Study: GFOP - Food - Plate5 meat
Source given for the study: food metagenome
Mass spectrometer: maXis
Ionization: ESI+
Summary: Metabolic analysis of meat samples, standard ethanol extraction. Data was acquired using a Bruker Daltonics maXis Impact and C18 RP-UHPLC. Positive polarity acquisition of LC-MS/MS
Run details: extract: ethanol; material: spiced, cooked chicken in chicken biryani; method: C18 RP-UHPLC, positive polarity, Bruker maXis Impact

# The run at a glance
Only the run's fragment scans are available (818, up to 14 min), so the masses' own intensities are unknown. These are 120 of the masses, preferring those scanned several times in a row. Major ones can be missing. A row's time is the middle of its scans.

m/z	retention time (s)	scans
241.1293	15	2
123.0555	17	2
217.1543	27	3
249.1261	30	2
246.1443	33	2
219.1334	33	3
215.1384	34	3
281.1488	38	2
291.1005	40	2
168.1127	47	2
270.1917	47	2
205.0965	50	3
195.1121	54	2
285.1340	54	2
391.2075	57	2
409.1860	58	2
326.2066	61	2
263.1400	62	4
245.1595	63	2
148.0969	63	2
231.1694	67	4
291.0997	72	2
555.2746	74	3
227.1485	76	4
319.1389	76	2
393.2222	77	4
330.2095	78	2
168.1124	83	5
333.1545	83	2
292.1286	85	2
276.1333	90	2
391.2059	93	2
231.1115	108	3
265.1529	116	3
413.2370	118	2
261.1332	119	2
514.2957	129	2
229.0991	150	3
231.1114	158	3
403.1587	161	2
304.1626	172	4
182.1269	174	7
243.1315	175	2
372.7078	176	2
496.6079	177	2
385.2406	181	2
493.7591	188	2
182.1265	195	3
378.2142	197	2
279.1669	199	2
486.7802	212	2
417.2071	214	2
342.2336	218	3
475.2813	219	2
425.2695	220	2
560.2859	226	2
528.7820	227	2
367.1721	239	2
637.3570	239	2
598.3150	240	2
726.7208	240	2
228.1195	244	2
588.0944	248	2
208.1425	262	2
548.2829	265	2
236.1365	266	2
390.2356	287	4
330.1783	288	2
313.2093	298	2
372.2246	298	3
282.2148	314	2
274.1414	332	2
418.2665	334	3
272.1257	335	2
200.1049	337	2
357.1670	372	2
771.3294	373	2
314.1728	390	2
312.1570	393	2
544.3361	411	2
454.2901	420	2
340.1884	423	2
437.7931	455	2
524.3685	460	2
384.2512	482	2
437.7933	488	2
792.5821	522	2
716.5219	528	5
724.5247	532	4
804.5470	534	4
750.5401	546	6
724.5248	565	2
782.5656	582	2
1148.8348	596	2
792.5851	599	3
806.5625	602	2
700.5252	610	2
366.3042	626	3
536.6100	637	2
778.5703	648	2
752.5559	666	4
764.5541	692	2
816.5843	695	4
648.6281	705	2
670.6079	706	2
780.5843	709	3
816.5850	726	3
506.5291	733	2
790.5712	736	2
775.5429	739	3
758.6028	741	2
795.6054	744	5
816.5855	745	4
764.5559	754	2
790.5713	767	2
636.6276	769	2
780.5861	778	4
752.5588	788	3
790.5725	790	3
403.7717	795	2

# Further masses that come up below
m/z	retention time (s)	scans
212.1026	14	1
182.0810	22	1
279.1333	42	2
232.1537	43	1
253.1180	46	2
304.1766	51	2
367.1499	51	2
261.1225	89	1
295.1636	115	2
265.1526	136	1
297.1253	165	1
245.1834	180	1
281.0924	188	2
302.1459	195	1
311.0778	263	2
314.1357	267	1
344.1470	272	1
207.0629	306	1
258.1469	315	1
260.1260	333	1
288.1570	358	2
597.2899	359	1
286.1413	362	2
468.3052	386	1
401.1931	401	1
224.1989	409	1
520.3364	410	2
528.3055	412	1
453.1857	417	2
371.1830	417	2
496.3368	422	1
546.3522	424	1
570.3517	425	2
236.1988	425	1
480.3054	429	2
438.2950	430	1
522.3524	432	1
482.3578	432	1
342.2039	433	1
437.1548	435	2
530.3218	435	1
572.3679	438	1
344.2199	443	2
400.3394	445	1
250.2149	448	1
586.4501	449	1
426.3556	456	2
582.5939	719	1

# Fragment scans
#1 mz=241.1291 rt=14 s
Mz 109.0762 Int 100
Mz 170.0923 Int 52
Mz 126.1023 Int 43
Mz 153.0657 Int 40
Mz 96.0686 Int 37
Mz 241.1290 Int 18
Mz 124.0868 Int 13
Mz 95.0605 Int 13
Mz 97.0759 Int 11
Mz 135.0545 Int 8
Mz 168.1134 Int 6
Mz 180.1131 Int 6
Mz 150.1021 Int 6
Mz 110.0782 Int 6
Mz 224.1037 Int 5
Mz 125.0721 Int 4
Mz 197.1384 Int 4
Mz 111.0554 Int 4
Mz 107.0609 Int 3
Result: [M+H]+, C10H16N4O3, Cn1cncc1CC(N=C(O)CCN)C(=O)O, Anserine [level 2].
Peak assignments:
- m/z 95.0605 C5H7N2+
- m/z 97.0759 C5H9N2+
- m/z 107.0609 C6H7N2+
- m/z 109.0762 C6H9N2+
- m/z 111.0554 C5H7N2O+
- m/z 124.0868 C6H10N3+
- m/z 126.1023 C6H12N3+
- m/z 135.0545 C7H7N2O+
- m/z 150.1021 C8H12N3+
- m/z 153.0657 C7H9N2O2+
- m/z 170.0923 C7H12N3O2+
- m/z 180.1131 C9H14N3O+
- m/z 197.1384 C9H17N4O+
- m/z 224.1037 C10H14N3O3+
- m/z 241.1290 C10H17N4O3+ precursor

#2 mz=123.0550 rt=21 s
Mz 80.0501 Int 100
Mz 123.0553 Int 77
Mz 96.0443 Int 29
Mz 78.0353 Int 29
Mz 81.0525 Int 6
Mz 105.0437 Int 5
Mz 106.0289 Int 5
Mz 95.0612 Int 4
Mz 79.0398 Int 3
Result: Nicotinamide, NC(=O)c1cccnc1; C6H6N2O, [M+H]+. No standard was run. Confidence 0.91.
Ranked candidates for C6H6N2O [M+H]+:
- 91% Nicotinamide, NC(=O)c1cccnc1
- 9% something else
Peak assignments:
- m/z 80.0501 C5H6N+
- m/z 96.0443 C5H6NO+
- m/z 105.0437 C6H5N2+
- m/z 106.0289 C6H4NO+
- m/z 123.0553 C6H7N2O+ precursor

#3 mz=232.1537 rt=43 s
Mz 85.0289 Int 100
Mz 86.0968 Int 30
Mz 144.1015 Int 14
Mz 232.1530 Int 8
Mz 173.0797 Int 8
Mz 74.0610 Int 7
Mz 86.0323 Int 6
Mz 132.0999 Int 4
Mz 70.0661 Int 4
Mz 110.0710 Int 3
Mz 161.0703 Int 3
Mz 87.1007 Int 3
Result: Lipid: CAR 4:0 (C11H21NO4, [M+H]+).
Peak assignments:
- m/z 74.0610 C3H8NO+
- m/z 85.0289 C4H5O2+
- m/z 86.0968 C5H12N+
- m/z 144.1015 C7H14NO2+
- m/z 173.0797 C8H13O4+
- m/z 232.1530 C11H22NO4+ precursor

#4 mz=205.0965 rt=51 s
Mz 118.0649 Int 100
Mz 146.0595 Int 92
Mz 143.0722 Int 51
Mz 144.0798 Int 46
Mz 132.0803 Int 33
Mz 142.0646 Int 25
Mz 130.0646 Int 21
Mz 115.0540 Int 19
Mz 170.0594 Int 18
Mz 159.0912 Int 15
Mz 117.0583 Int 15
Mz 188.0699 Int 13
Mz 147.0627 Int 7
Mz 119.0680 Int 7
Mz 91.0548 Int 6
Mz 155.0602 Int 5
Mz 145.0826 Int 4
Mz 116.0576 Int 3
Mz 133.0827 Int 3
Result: [M+H]+, C11H12N2O2, NC(Cc1c[nH]c2ccccc12)C(=O)O, Tryptophan [level 2].
Peak assignments:
- m/z 91.0548 C7H7+
- m/z 115.0540 C9H7+
- m/z 118.0649 C8H8N+
- m/z 130.0646 C9H8N+ indolylmethyl (quinolinium)
- m/z 132.0803 C9H10N+
- m/z 142.0646 C10H8N+
- m/z 144.0798 C10H10N+
- m/z 146.0595 C9H8NO+
- m/z 159.0912 C10H11N2+ tryptophan immonium
- m/z 170.0594 C11H8NO+
- m/z 188.0699 C11H10NO2+

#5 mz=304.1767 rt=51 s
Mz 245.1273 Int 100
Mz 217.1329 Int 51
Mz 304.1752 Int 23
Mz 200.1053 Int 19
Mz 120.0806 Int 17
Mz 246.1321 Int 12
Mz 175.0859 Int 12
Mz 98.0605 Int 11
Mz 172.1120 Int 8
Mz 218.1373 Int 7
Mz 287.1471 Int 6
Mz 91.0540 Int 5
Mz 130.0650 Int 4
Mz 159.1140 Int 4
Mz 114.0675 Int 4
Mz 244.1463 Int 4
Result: [M+H]+ of C15H21N5O2; probably N=C(N)NCCCC1NC(=O)C(Cc2ccccc2)NC1=O or a near isomer. Confidence 0.74.
Peak assignments:
- m/z 91.0540 C7H7+
- m/z 98.0605 C5H8NO+
- m/z 120.0806 C8H10N+
- m/z 130.0650 C9H8N+
- m/z 172.1120 C12H14N+
- m/z 175.0859 C10H11N2O+
- m/z 200.1053 C13H14NO+
- m/z 217.1329 C13H17N2O+
- m/z 245.1273 C14H17N2O2+
- m/z 287.1471 C15H19N4O2+
- m/z 304.1752 C15H22N5O2+ precursor

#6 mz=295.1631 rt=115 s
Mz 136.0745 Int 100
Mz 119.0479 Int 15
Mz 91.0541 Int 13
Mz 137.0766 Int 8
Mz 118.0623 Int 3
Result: [M+H]+ of H-Tyr-Leu-OH (C15H22N2O4); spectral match. CC(C)CC(NC(=O)C(N)Cc1ccc(O)cc1)C(=O)O Alternative with the same formula: H-Tyr-Ile-OH (CCC(C)C(NC(=O)C(N)Cc1ccc(O)cc1)C(=O)O).
Peak assignments:
- m/z 91.0541 C7H7+
- m/z 119.0479 C8H7O+
- m/z 136.0745 C8H10NO+

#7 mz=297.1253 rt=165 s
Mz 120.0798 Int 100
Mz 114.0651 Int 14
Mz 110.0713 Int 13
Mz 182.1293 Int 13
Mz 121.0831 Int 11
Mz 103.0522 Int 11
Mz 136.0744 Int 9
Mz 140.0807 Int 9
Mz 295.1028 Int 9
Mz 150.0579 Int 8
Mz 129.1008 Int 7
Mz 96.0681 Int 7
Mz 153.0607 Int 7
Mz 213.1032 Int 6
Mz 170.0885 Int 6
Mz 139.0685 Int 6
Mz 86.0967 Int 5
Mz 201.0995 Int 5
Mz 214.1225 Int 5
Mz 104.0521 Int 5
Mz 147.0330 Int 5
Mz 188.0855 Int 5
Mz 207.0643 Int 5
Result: Tentatively H-Phe-Met-OH, CSCCC(NC(=O)C(N)Cc1ccccc1)C(=O)O or a related isomer (C14H20N2O3S, [M+H]+). Confidence 0.65. Class: Carboxylic acids and derivatives.
Peak assignments:
- m/z 86.0967 C5H12N+
- m/z 104.0521 C4H10NS+
- m/z 120.0798 C8H10N+
- m/z 129.1008 C6H13N2O+
- m/z 136.0744 C8H10NO+
- m/z 150.0579 C5H12NO2S+
- m/z 213.1032 C10H17N2OS+
- m/z 214.1225 C14H16NO+

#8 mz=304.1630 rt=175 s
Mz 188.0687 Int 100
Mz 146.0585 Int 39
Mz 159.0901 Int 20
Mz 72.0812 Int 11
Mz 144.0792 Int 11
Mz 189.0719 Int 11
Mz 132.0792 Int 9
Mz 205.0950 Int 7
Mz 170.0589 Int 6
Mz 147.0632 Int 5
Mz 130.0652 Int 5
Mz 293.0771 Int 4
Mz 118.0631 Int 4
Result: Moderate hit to Val-trp, CC(C)C(N)C(=O)NC(Cc1c[nH]c2ccccc12)C(=O)O; C16H21N3O3 as [M+H]+. The formula is firmer than the structure.
Peak assignments:
- m/z 72.0812 C4H10N+
- m/z 130.0652 C9H8N+
- m/z 132.0792 C9H10N+
- m/z 144.0792 C10H10N+
- m/z 146.0585 C9H8NO+
- m/z 159.0901 C10H11N2+
- m/z 170.0589 C11H8NO+
- m/z 188.0687 C11H10NO2+
- m/z 205.0950 C11H13N2O2+

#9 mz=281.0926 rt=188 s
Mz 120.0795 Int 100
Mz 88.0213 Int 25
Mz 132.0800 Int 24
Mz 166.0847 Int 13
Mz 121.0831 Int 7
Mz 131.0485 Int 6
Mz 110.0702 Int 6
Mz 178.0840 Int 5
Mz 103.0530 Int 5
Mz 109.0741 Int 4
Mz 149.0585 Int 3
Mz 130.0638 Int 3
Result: [M+H]+ of C13H16N2O3S; probably 3-phenyl-2-(1,3-thiazolidine-4-carbonylamino)propanoic acid, O=C(O)C(Cc1ccccc1)NC(=O)C1CSCN1 or a near isomer. Confidence 0.71. Class: Carboxylic acids and derivatives.
Peak assignments:
- m/z 88.0213 C3H6NS+
- m/z 103.0530 C8H7+
- m/z 120.0795 C8H10N+
- m/z 131.0485 C9H7O+
- m/z 132.0800 C9H10N+
- m/z 166.0847 C9H12NO2+
- m/z 178.0840 C10H12NO2+

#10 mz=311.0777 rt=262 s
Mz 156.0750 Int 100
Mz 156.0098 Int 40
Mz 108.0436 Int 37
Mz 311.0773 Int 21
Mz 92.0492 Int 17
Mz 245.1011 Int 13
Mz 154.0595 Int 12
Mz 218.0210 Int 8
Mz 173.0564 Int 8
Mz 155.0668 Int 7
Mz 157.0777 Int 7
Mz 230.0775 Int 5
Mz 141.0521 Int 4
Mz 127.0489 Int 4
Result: [M+H]+ of C12H14N4O4S, probably Sulfadimethoxine, COc1cc(NS(=O)(=O)c2ccc(N)cc2)nc(OC)n1. Confidence 0.79. Class: Benzene and substituted derivatives.
Ranked candidates for C12H14N4O4S [M+H]+:
- 79% Sulfadimethoxine, COc1cc(NS(=O)(=O)c2ccc(N)cc2)nc(OC)n1
- 9% sulphamoprine, COc1cc(OC)nc(NS(=O)(=O)c2ccc(N)cc2)n1
- 5% Sulfadoxine, COc1ncnc(NS(=O)(=O)c2ccc(N)cc2)c1OC
- 7% something else
Peak assignments:
- m/z 92.0492 C6H6N+
- m/z 108.0436 C6H6NO+
- m/z 154.0595 C6H8N3O2+
- m/z 156.0098 C6H6NO2S+
- m/z 156.0750 C6H10N3O2+
- m/z 218.0210 C6H8N3O4S+
- m/z 245.1011 C12H13N4O2+
- m/z 311.0773 C12H15N4O4S+ precursor

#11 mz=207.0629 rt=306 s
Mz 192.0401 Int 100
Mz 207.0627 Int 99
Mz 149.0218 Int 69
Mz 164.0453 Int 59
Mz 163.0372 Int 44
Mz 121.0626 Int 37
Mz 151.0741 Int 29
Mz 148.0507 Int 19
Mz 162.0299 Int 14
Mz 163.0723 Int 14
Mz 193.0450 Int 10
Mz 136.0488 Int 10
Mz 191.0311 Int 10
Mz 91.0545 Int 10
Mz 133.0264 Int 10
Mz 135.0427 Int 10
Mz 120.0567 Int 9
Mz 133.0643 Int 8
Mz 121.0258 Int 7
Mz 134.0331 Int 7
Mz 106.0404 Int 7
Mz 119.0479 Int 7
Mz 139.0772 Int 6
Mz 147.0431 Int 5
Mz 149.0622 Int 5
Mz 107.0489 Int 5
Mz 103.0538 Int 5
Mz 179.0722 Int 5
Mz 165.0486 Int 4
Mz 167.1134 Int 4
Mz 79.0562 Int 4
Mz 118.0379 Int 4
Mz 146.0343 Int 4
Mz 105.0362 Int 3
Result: [M+H]+ of C11H10O4, probably Citropten, COc1cc(OC)c2ccc(=O)oc2c1. Confidence 0.82.
Ranked candidates for C11H10O4 [M+H]+:
- 82% Citropten, COc1cc(OC)c2ccc(=O)oc2c1
- 18% something else
Peak assignments:
- m/z 91.0545 C7H7+
- m/z 103.0538 C8H7+
- m/z 107.0489 C7H7O+
- m/z 119.0479 C8H7O+
- m/z 133.0643 C9H9O+
- m/z 135.0427 C8H7O2+
- m/z 147.0431 C9H7O2+
- m/z 149.0218 C8H5O3+
- m/z 151.0741 C9H11O2+
- m/z 163.0372 C9H7O3+
- m/z 207.0627 C11H11O4+ precursor

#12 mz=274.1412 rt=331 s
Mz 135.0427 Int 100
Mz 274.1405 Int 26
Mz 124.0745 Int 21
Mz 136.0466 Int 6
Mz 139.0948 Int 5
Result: [M+H]+ of C16H19NO3, probably Piperamide-C5:1, O=C(C=CCCc1ccc2c(c1)OCO2)N1CCCC1. Confidence 0.71.
Ranked candidates for C16H19NO3 [M+H]+:
- 71% Piperamide-C5:1, O=C(C=CCCc1ccc2c(c1)OCO2)N1CCCC1
- 29% something else
Peak assignments:
- m/z 124.0745 C7H10NO+
- m/z 135.0427 C8H7O2+ methylenedioxybenzyl or methoxybenzoyl
- m/z 274.1405 C16H20NO3+ precursor

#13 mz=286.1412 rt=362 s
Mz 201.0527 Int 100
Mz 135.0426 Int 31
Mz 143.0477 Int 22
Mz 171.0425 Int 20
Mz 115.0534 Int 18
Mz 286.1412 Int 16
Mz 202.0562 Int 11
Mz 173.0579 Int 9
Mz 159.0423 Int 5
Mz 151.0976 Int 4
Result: Level 2: Piperine | C17H19NO3 | [M+H]+ | O=C(C=CC=Cc1ccc2c(c1)OCO2)N1CCCCC1.
Peak assignments:
- m/z 115.0534 C9H7+
- m/z 135.0426 C8H7O2+
- m/z 143.0477 C10H7O+
- m/z 159.0423 C10H7O2+
- m/z 171.0425 C11H7O2+
- m/z 173.0579 C11H9O2+
- m/z 201.0527 C12H9O3+
- m/z 286.1412 C17H20NO3+ precursor

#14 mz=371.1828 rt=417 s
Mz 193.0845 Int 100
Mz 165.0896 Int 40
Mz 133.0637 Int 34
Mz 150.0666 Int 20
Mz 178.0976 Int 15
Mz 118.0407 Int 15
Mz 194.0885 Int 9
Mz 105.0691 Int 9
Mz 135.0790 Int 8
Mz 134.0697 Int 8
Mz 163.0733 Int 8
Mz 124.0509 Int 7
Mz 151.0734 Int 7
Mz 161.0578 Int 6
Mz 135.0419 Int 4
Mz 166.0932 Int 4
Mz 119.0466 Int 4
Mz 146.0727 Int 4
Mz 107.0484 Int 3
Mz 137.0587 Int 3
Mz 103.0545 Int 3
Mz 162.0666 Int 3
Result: [M+H-H2O]+ of C22H28O6; best candidate, uncertain: C=CCc1cc(OC)c(OC(C)C(O)c2ccc(OC)c(OC)c2)c(OC)c1. Confidence 0.56.
Ranked candidates for C22H28O6 [M+H-H2O]+:
- 56% C=CCc1cc(OC)c(OC(C)C(O)c2ccc(OC)c(OC)c2)c(OC)c1
- 11% C=CCc1cc(OC)c(OC(C)C(OC)c2ccc(O)c(OC)c2)c(OC)c1
- 33% something else
Peak assignments:
- m/z 105.0691 C8H9+
- m/z 133.0637 C9H9O+
- m/z 135.0790 C9H11O+
- m/z 151.0734 C9H11O2+
- m/z 161.0578 C10H9O2+
- m/z 163.0733 C10H11O2+
- m/z 165.0896 C10H13O2+
- m/z 193.0845 C11H13O3+

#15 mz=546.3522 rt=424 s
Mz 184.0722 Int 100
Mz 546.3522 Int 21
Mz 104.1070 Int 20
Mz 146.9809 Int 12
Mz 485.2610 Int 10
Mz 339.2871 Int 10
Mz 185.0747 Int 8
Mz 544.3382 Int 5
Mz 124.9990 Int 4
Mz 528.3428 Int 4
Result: Likely the lipid LPC 20:3 (C28H52NO7P, [M+H]+). Confidence 0.72.
Peak assignments:
- m/z 104.1070 C5H14NO+
- m/z 124.9990 C2H6O4P+
- m/z 184.0722 C5H15NO4P+
- m/z 339.2871 C21H39O3+
- m/z 528.3428 C28H51NO6P+
- m/z 546.3522 C28H53NO7P+ precursor

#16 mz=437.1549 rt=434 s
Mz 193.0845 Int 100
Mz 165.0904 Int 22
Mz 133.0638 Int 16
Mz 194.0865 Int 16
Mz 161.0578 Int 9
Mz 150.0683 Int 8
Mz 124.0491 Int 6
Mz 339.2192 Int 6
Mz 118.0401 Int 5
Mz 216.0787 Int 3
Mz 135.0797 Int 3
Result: [M+Na]+ of C23H26O7, probably C=CCc1cc(OC)c(OC(C)C(OC(C)=O)c2ccc3c(c2)OCO3)c(OC)c1. Confidence 0.71. Class: Benzene and substituted derivatives.
Ranked candidates for C23H26O7 [M+Na]+:
- 71% C=CCc1cc(OC)c(OC(C)C(OC(C)=O)c2ccc3c(c2)OCO3)c(OC)c1
- 29% something else
Peak assignments:
- m/z 133.0638 C9H9O+
- m/z 165.0904 C10H13O2+
- m/z 193.0845 C11H13O3+

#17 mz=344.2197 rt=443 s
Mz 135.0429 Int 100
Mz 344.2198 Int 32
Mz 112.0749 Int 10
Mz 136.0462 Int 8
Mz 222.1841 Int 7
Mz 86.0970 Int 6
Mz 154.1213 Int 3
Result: Putatively Piperolein B (C21H29NO3, [M+H]+): O=C(CCCCCCC=Cc1ccc2c(c1)OCO2)N1CCCCC1.
Peak assignments:
- m/z 86.0970 C5H12N+
- m/z 112.0749 C6H10NO+
- m/z 135.0429 C8H7O2+
- m/z 154.1213 C9H16NO+
- m/z 222.1841 C14H24NO+
- m/z 344.2198 C21H30NO3+ precursor

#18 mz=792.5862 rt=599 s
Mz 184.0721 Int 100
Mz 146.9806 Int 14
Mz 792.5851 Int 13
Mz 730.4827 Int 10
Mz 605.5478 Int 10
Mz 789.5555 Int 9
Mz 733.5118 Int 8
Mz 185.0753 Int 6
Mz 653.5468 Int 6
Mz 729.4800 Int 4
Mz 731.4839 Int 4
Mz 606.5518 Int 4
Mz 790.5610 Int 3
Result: Likely the lipid PC O-38:6 (C46H82NO7P, [M+H]+). Confidence 0.80.
Peak assignments:
- m/z 184.0721 C5H15NO4P+
- m/z 605.5478 C39H73O4+
- m/z 733.5118 C43H74O7P+
- m/z 792.5851 C46H83NO7P+ precursor

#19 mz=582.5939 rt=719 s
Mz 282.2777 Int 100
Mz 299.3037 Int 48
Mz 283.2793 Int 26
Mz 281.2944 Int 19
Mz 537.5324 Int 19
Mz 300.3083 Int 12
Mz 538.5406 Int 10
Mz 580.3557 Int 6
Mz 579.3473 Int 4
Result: [M+NH4]+ of C36H72N2O2; probably N-[2-(hexadecanoylamino)ethyl]octadecanamide, CCCCCCCCCCCCCCCCCC(=O)NCCNC(=O)CCCCCCCCCCCCCCC or a near isomer. Confidence 0.71.
Peak assignments:
- m/z 281.2944 C18H37N2+
- m/z 282.2777 C18H36NO+
- m/z 299.3037 C18H39N2O+
- m/z 537.5324 C34H69N2O2+

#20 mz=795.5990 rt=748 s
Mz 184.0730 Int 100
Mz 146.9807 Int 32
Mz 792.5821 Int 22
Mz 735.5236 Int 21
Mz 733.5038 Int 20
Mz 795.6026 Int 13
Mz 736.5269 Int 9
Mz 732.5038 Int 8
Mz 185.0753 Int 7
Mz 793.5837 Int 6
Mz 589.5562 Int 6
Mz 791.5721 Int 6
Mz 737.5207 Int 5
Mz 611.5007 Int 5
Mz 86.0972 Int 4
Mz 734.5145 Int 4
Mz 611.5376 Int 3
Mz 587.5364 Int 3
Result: Likely the lipid SM 40:5;O3 (C45H83N2O7P, [M+H]+). Confidence 0.82.
Peak assignments:
- m/z 184.0730 C5H15NO4P+
- m/z 735.5236 C43H76O7P+
- m/z 737.5207 C41H74N2O7P+
- m/z 795.6026 C45H84N2O7P+ precursor

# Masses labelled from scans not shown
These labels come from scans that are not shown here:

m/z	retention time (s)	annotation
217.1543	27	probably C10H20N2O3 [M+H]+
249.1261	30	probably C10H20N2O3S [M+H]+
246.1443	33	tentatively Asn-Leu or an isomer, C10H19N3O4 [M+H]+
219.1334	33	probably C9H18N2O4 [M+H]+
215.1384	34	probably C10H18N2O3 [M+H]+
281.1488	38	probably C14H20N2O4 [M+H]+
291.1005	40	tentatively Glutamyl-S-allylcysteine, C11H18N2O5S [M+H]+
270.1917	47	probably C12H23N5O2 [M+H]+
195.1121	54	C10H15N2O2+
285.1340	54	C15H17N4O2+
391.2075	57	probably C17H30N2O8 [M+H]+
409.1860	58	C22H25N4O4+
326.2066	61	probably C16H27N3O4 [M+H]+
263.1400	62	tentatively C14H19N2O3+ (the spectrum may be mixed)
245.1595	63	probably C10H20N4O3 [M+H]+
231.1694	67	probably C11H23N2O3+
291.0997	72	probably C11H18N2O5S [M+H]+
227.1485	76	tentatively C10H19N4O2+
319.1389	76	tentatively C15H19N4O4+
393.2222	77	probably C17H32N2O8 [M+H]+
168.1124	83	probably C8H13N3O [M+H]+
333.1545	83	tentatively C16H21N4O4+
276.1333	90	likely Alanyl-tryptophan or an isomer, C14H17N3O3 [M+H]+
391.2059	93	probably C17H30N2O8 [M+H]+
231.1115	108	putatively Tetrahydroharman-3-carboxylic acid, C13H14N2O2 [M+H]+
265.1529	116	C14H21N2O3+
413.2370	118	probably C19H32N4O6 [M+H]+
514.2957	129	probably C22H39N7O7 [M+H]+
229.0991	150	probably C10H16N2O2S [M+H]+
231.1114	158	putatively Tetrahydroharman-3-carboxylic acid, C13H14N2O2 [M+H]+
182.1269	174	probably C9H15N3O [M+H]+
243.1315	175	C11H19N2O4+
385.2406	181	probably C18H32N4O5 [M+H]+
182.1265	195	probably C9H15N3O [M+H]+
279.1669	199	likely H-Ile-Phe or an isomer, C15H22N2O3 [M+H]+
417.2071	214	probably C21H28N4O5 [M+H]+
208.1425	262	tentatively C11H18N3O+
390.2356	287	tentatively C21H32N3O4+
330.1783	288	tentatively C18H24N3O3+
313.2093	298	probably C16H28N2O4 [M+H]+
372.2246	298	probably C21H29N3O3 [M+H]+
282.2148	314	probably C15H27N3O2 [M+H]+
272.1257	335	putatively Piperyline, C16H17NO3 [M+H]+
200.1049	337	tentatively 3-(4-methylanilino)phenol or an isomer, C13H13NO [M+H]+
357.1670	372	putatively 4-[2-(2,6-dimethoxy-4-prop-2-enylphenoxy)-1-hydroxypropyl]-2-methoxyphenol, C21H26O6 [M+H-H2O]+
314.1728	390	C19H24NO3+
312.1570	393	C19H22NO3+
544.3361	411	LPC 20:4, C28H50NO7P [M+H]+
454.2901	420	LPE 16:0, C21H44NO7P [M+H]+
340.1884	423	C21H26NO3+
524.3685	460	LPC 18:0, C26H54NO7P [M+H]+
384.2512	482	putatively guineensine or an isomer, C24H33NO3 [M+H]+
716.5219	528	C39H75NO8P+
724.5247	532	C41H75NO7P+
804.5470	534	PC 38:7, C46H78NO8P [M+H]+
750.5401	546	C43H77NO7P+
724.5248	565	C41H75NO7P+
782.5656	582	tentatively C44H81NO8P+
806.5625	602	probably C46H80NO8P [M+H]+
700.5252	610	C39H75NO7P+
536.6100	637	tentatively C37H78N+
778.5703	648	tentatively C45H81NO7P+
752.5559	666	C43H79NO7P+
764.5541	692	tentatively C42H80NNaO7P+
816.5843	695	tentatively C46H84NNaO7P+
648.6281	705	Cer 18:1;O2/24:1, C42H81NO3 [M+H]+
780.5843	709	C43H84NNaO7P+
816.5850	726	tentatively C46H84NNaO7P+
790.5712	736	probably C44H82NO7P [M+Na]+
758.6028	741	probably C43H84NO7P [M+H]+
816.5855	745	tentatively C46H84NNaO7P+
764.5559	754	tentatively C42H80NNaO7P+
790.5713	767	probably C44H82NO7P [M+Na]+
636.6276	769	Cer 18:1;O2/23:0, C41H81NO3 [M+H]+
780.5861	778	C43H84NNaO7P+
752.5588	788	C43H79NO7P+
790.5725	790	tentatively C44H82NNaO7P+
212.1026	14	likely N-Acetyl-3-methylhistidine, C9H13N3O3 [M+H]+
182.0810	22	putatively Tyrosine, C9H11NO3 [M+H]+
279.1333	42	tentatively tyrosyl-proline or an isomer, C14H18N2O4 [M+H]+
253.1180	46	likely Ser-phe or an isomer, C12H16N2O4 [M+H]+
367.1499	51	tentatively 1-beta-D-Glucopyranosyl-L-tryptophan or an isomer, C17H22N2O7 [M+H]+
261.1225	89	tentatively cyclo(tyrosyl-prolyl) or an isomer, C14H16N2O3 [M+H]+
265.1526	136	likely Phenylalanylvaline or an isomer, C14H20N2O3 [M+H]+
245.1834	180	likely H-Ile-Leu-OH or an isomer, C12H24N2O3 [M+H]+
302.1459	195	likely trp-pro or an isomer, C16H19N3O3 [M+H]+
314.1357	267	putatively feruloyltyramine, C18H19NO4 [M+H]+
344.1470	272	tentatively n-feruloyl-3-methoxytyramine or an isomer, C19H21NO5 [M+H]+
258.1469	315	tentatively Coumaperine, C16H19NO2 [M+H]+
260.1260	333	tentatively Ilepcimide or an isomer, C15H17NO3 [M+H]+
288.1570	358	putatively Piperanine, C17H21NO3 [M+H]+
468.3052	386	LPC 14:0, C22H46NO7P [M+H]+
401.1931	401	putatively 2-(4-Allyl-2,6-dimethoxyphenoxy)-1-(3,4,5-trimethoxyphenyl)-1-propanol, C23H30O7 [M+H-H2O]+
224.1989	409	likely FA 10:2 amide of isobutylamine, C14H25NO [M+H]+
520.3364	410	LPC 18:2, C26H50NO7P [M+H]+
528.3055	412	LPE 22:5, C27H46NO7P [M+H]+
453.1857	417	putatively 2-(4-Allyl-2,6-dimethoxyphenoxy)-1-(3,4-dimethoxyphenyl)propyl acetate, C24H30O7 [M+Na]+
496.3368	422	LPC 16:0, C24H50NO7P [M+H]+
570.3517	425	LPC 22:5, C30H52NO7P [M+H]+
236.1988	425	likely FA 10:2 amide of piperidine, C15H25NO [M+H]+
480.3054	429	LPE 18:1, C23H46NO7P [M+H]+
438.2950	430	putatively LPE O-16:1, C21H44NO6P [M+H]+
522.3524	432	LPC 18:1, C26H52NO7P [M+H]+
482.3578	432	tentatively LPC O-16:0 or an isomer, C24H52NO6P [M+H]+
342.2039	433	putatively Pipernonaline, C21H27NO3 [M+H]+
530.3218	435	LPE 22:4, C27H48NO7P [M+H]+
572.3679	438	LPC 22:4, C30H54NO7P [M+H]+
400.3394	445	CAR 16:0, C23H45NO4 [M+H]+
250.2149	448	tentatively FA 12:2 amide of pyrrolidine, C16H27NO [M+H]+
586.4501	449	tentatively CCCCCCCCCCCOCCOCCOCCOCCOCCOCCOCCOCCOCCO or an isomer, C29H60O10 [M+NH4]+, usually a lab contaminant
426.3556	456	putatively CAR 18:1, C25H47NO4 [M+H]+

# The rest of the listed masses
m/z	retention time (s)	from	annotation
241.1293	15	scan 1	putatively Anserine, C10H16N4O3 [M+H]+
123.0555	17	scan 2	Nicotinamide, C6H6N2O [M+H]+
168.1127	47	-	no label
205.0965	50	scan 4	putatively Tryptophan, C11H12N2O2 [M+H]+
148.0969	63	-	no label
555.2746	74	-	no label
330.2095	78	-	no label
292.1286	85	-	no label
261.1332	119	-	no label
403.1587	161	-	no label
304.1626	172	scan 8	tentatively Val-trp or an isomer, C16H21N3O3 [M+H]+
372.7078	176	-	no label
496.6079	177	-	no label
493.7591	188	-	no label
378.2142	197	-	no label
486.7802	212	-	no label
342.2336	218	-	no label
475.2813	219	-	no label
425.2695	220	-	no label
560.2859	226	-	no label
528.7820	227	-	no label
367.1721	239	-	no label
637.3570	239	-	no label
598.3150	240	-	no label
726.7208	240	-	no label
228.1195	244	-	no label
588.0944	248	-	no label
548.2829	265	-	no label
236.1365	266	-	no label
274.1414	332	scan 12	likely Piperamide-C5:1, C16H19NO3 [M+H]+
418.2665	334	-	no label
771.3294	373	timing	probably [2M+Na]+ of the molecule that gives 357.1670 (C21H26O6)
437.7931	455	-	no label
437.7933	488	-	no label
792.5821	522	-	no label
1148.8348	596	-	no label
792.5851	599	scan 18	likely PC O-38:6, C46H82NO7P [M+H]+
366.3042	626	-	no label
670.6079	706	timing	probably [M+Na]+ of the molecule that gives 648.6281 (Cer 18:1;O2/24:1)
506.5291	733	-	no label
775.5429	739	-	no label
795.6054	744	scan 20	likely SM 40:5;O3, C45H83N2O7P [M+H]+
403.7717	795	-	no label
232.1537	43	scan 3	CAR 4:0, C11H21NO4 [M+H]+
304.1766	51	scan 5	likely N=C(N)NCCCC1NC(=O)C(Cc2ccccc2)NC1=O or an isomer, C15H21N5O2 [M+H]+
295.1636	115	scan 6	putatively H-Tyr-Leu-OH or an isomer, C15H22N2O4 [M+H]+
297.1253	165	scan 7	tentatively H-Phe-Met-OH or an isomer, C14H20N2O3S [M+H]+
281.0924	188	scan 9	likely 3-phenyl-2-(1,3-thiazolidine-4-carbonylamino)propanoic acid or an isomer, C13H16N2O3S [M+H]+
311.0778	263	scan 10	likely Sulfadimethoxine, C12H14N4O4S [M+H]+, often an added standard
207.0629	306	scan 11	likely Citropten, C11H10O4 [M+H]+
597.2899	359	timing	probably [2M+Na]+ of the molecule that gives 288.1570 (putatively Piperanine)
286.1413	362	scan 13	putatively Piperine, C17H19NO3 [M+H]+
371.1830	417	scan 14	tentatively C=CCc1cc(OC)c(OC(C)C(O)c2ccc(OC)c(OC)c2)c(OC)c1, C22H28O6 [M+H-H2O]+
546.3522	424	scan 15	likely LPC 20:3, C28H52NO7P [M+H]+
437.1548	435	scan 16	likely C=CCc1cc(OC)c(OC(C)C(OC(C)=O)c2ccc3c(c2)OCO3)c(OC)c1, C23H26O7 [M+Na]+
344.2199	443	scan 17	putatively Piperolein B, C21H29NO3 [M+H]+
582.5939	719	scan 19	likely N-[2-(hexadecanoylamino)ethyl]octadecanamide or an isomer, C36H72N2O2 [M+NH4]+, usually a lab contaminant

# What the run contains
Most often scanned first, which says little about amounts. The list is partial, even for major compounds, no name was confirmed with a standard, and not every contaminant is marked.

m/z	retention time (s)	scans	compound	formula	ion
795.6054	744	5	likely SM 40:5;O3	C45H83N2O7P	[M+H]+
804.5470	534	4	PC 38:7	C46H78NO8P	[M+H]+
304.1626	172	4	tentatively Val-trp or an isomer	C16H21N3O3	[M+H]+
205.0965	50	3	putatively Tryptophan	C11H12N2O2	[M+H]+
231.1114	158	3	putatively Tetrahydroharman-3-carboxylic acid	C13H14N2O2	[M+H]+
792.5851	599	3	likely PC O-38:6	C46H82NO7P	[M+H]+
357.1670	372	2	putatively 4-[2-(2,6-dimethoxy-4-prop-2-enylphenoxy)-1-hydroxypropyl]-2-methoxyphenol	C21H26O6	[M+H-H2O]+
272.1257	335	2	putatively Piperyline	C16H17NO3	[M+H]+
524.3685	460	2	LPC 18:0	C26H54NO7P	[M+H]+
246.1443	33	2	tentatively Asn-Leu or an isomer	C10H19N3O4	[M+H]+
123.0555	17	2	Nicotinamide	C6H6N2O	[M+H]+
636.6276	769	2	Cer 18:1;O2/23:0	C41H81NO3	[M+H]+
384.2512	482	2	putatively guineensine or an isomer	C24H33NO3	[M+H]+
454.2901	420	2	LPE 16:0	C21H44NO7P	[M+H]+
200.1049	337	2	tentatively 3-(4-methylanilino)phenol or an isomer	C13H13NO	[M+H]+
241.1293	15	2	putatively Anserine	C10H16N4O3	[M+H]+
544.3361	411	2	LPC 20:4	C28H50NO7P	[M+H]+
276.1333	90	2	likely Alanyl-tryptophan or an isomer	C14H17N3O3	[M+H]+
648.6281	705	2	Cer 18:1;O2/24:1	C42H81NO3	[M+H]+
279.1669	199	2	likely H-Ile-Phe or an isomer	C15H22N2O3	[M+H]+
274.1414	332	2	likely Piperamide-C5:1	C16H19NO3	[M+H]+
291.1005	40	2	tentatively Glutamyl-S-allylcysteine	C11H18N2O5S	[M+H]+
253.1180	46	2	likely Ser-phe or an isomer	C12H16N2O4	[M+H]+
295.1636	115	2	putatively H-Tyr-Leu-OH or an isomer	C15H22N2O4	[M+H]+
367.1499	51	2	tentatively 1-beta-D-Glucopyranosyl-L-tryptophan or an isomer	C17H22N2O7	[M+H]+
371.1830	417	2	tentatively C=CCc1cc(OC)c(OC(C)C(O)c2ccc(OC)c(OC)c2)c(OC)c1	C22H28O6	[M+H-H2O]+
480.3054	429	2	LPE 18:1	C23H46NO7P	[M+H]+
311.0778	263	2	likely Sulfadimethoxine, often an added standard	C12H14N4O4S	[M+H]+
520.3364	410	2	LPC 18:2	C26H50NO7P	[M+H]+
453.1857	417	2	putatively 2-(4-Allyl-2,6-dimethoxyphenoxy)-1-(3,4-dimethoxyphenyl)propyl acetate	C24H30O7	[M+Na]+
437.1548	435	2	likely C=CCc1cc(OC)c(OC(C)C(OC(C)=O)c2ccc3c(c2)OCO3)c(OC)c1	C23H26O7	[M+Na]+
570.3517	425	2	LPC 22:5	C30H52NO7P	[M+H]+
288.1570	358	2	putatively Piperanine	C17H21NO3	[M+H]+
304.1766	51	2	likely N=C(N)NCCCC1NC(=O)C(Cc2ccccc2)NC1=O or an isomer	C15H21N5O2	[M+H]+
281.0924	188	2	likely 3-phenyl-2-(1,3-thiazolidine-4-carbonylamino)propanoic acid or an isomer	C13H16N2O3S	[M+H]+
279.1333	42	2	tentatively tyrosyl-proline or an isomer	C14H18N2O4	[M+H]+
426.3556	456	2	putatively CAR 18:1	C25H47NO4	[M+H]+
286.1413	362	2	putatively Piperine	C17H19NO3	[M+H]+
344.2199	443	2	putatively Piperolein B	C21H29NO3	[M+H]+
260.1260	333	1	tentatively Ilepcimide or an isomer	C15H17NO3	[M+H]+
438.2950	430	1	putatively LPE O-16:1	C21H44NO6P	[M+H]+
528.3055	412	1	LPE 22:5	C27H46NO7P	[M+H]+
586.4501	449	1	tentatively CCCCCCCCCCCOCCOCCOCCOCCOCCOCCOCCOCCOCCO or an isomer, usually a lab contaminant	C29H60O10	[M+NH4]+
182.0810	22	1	putatively Tyrosine	C9H11NO3	[M+H]+
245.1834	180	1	likely H-Ile-Leu-OH or an isomer	C12H24N2O3	[M+H]+
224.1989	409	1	likely FA 10:2 amide of isobutylamine	C14H25NO	[M+H]+
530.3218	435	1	LPE 22:4	C27H48NO7P	[M+H]+
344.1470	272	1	tentatively n-feruloyl-3-methoxytyramine or an isomer	C19H21NO5	[M+H]+
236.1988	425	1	likely FA 10:2 amide of piperidine	C15H25NO	[M+H]+
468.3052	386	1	LPC 14:0	C22H46NO7P	[M+H]+
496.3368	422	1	LPC 16:0	C24H50NO7P	[M+H]+
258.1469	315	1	tentatively Coumaperine	C16H19NO2	[M+H]+
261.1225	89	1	tentatively cyclo(tyrosyl-prolyl) or an isomer	C14H16N2O3	[M+H]+
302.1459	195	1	likely trp-pro or an isomer	C16H19N3O3	[M+H]+
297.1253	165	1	tentatively H-Phe-Met-OH or an isomer	C14H20N2O3S	[M+H]+
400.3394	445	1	CAR 16:0	C23H45NO4	[M+H]+
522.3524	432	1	LPC 18:1	C26H52NO7P	[M+H]+
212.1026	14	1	likely N-Acetyl-3-methylhistidine	C9H13N3O3	[M+H]+
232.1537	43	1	CAR 4:0	C11H21NO4	[M+H]+
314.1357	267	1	putatively feruloyltyramine	C18H19NO4	[M+H]+
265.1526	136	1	likely Phenylalanylvaline or an isomer	C14H20N2O3	[M+H]+
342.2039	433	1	putatively Pipernonaline	C21H27NO3	[M+H]+
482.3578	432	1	tentatively LPC O-16:0 or an isomer	C24H52NO6P	[M+H]+
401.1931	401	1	putatively 2-(4-Allyl-2,6-dimethoxyphenoxy)-1-(3,4,5-trimethoxyphenyl)-1-propanol	C23H30O7	[M+H-H2O]+
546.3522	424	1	likely LPC 20:3	C28H52NO7P	[M+H]+
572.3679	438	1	LPC 22:4	C30H54NO7P	[M+H]+
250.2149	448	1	tentatively FA 12:2 amide of pyrrolidine	C16H27NO	[M+H]+
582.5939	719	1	likely N-[2-(hexadecanoylamino)ethyl]octadecanamide or an isomer, usually a lab contaminant	C36H72N2O2	[M+NH4]+
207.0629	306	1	likely Citropten	C11H10O4	[M+H]+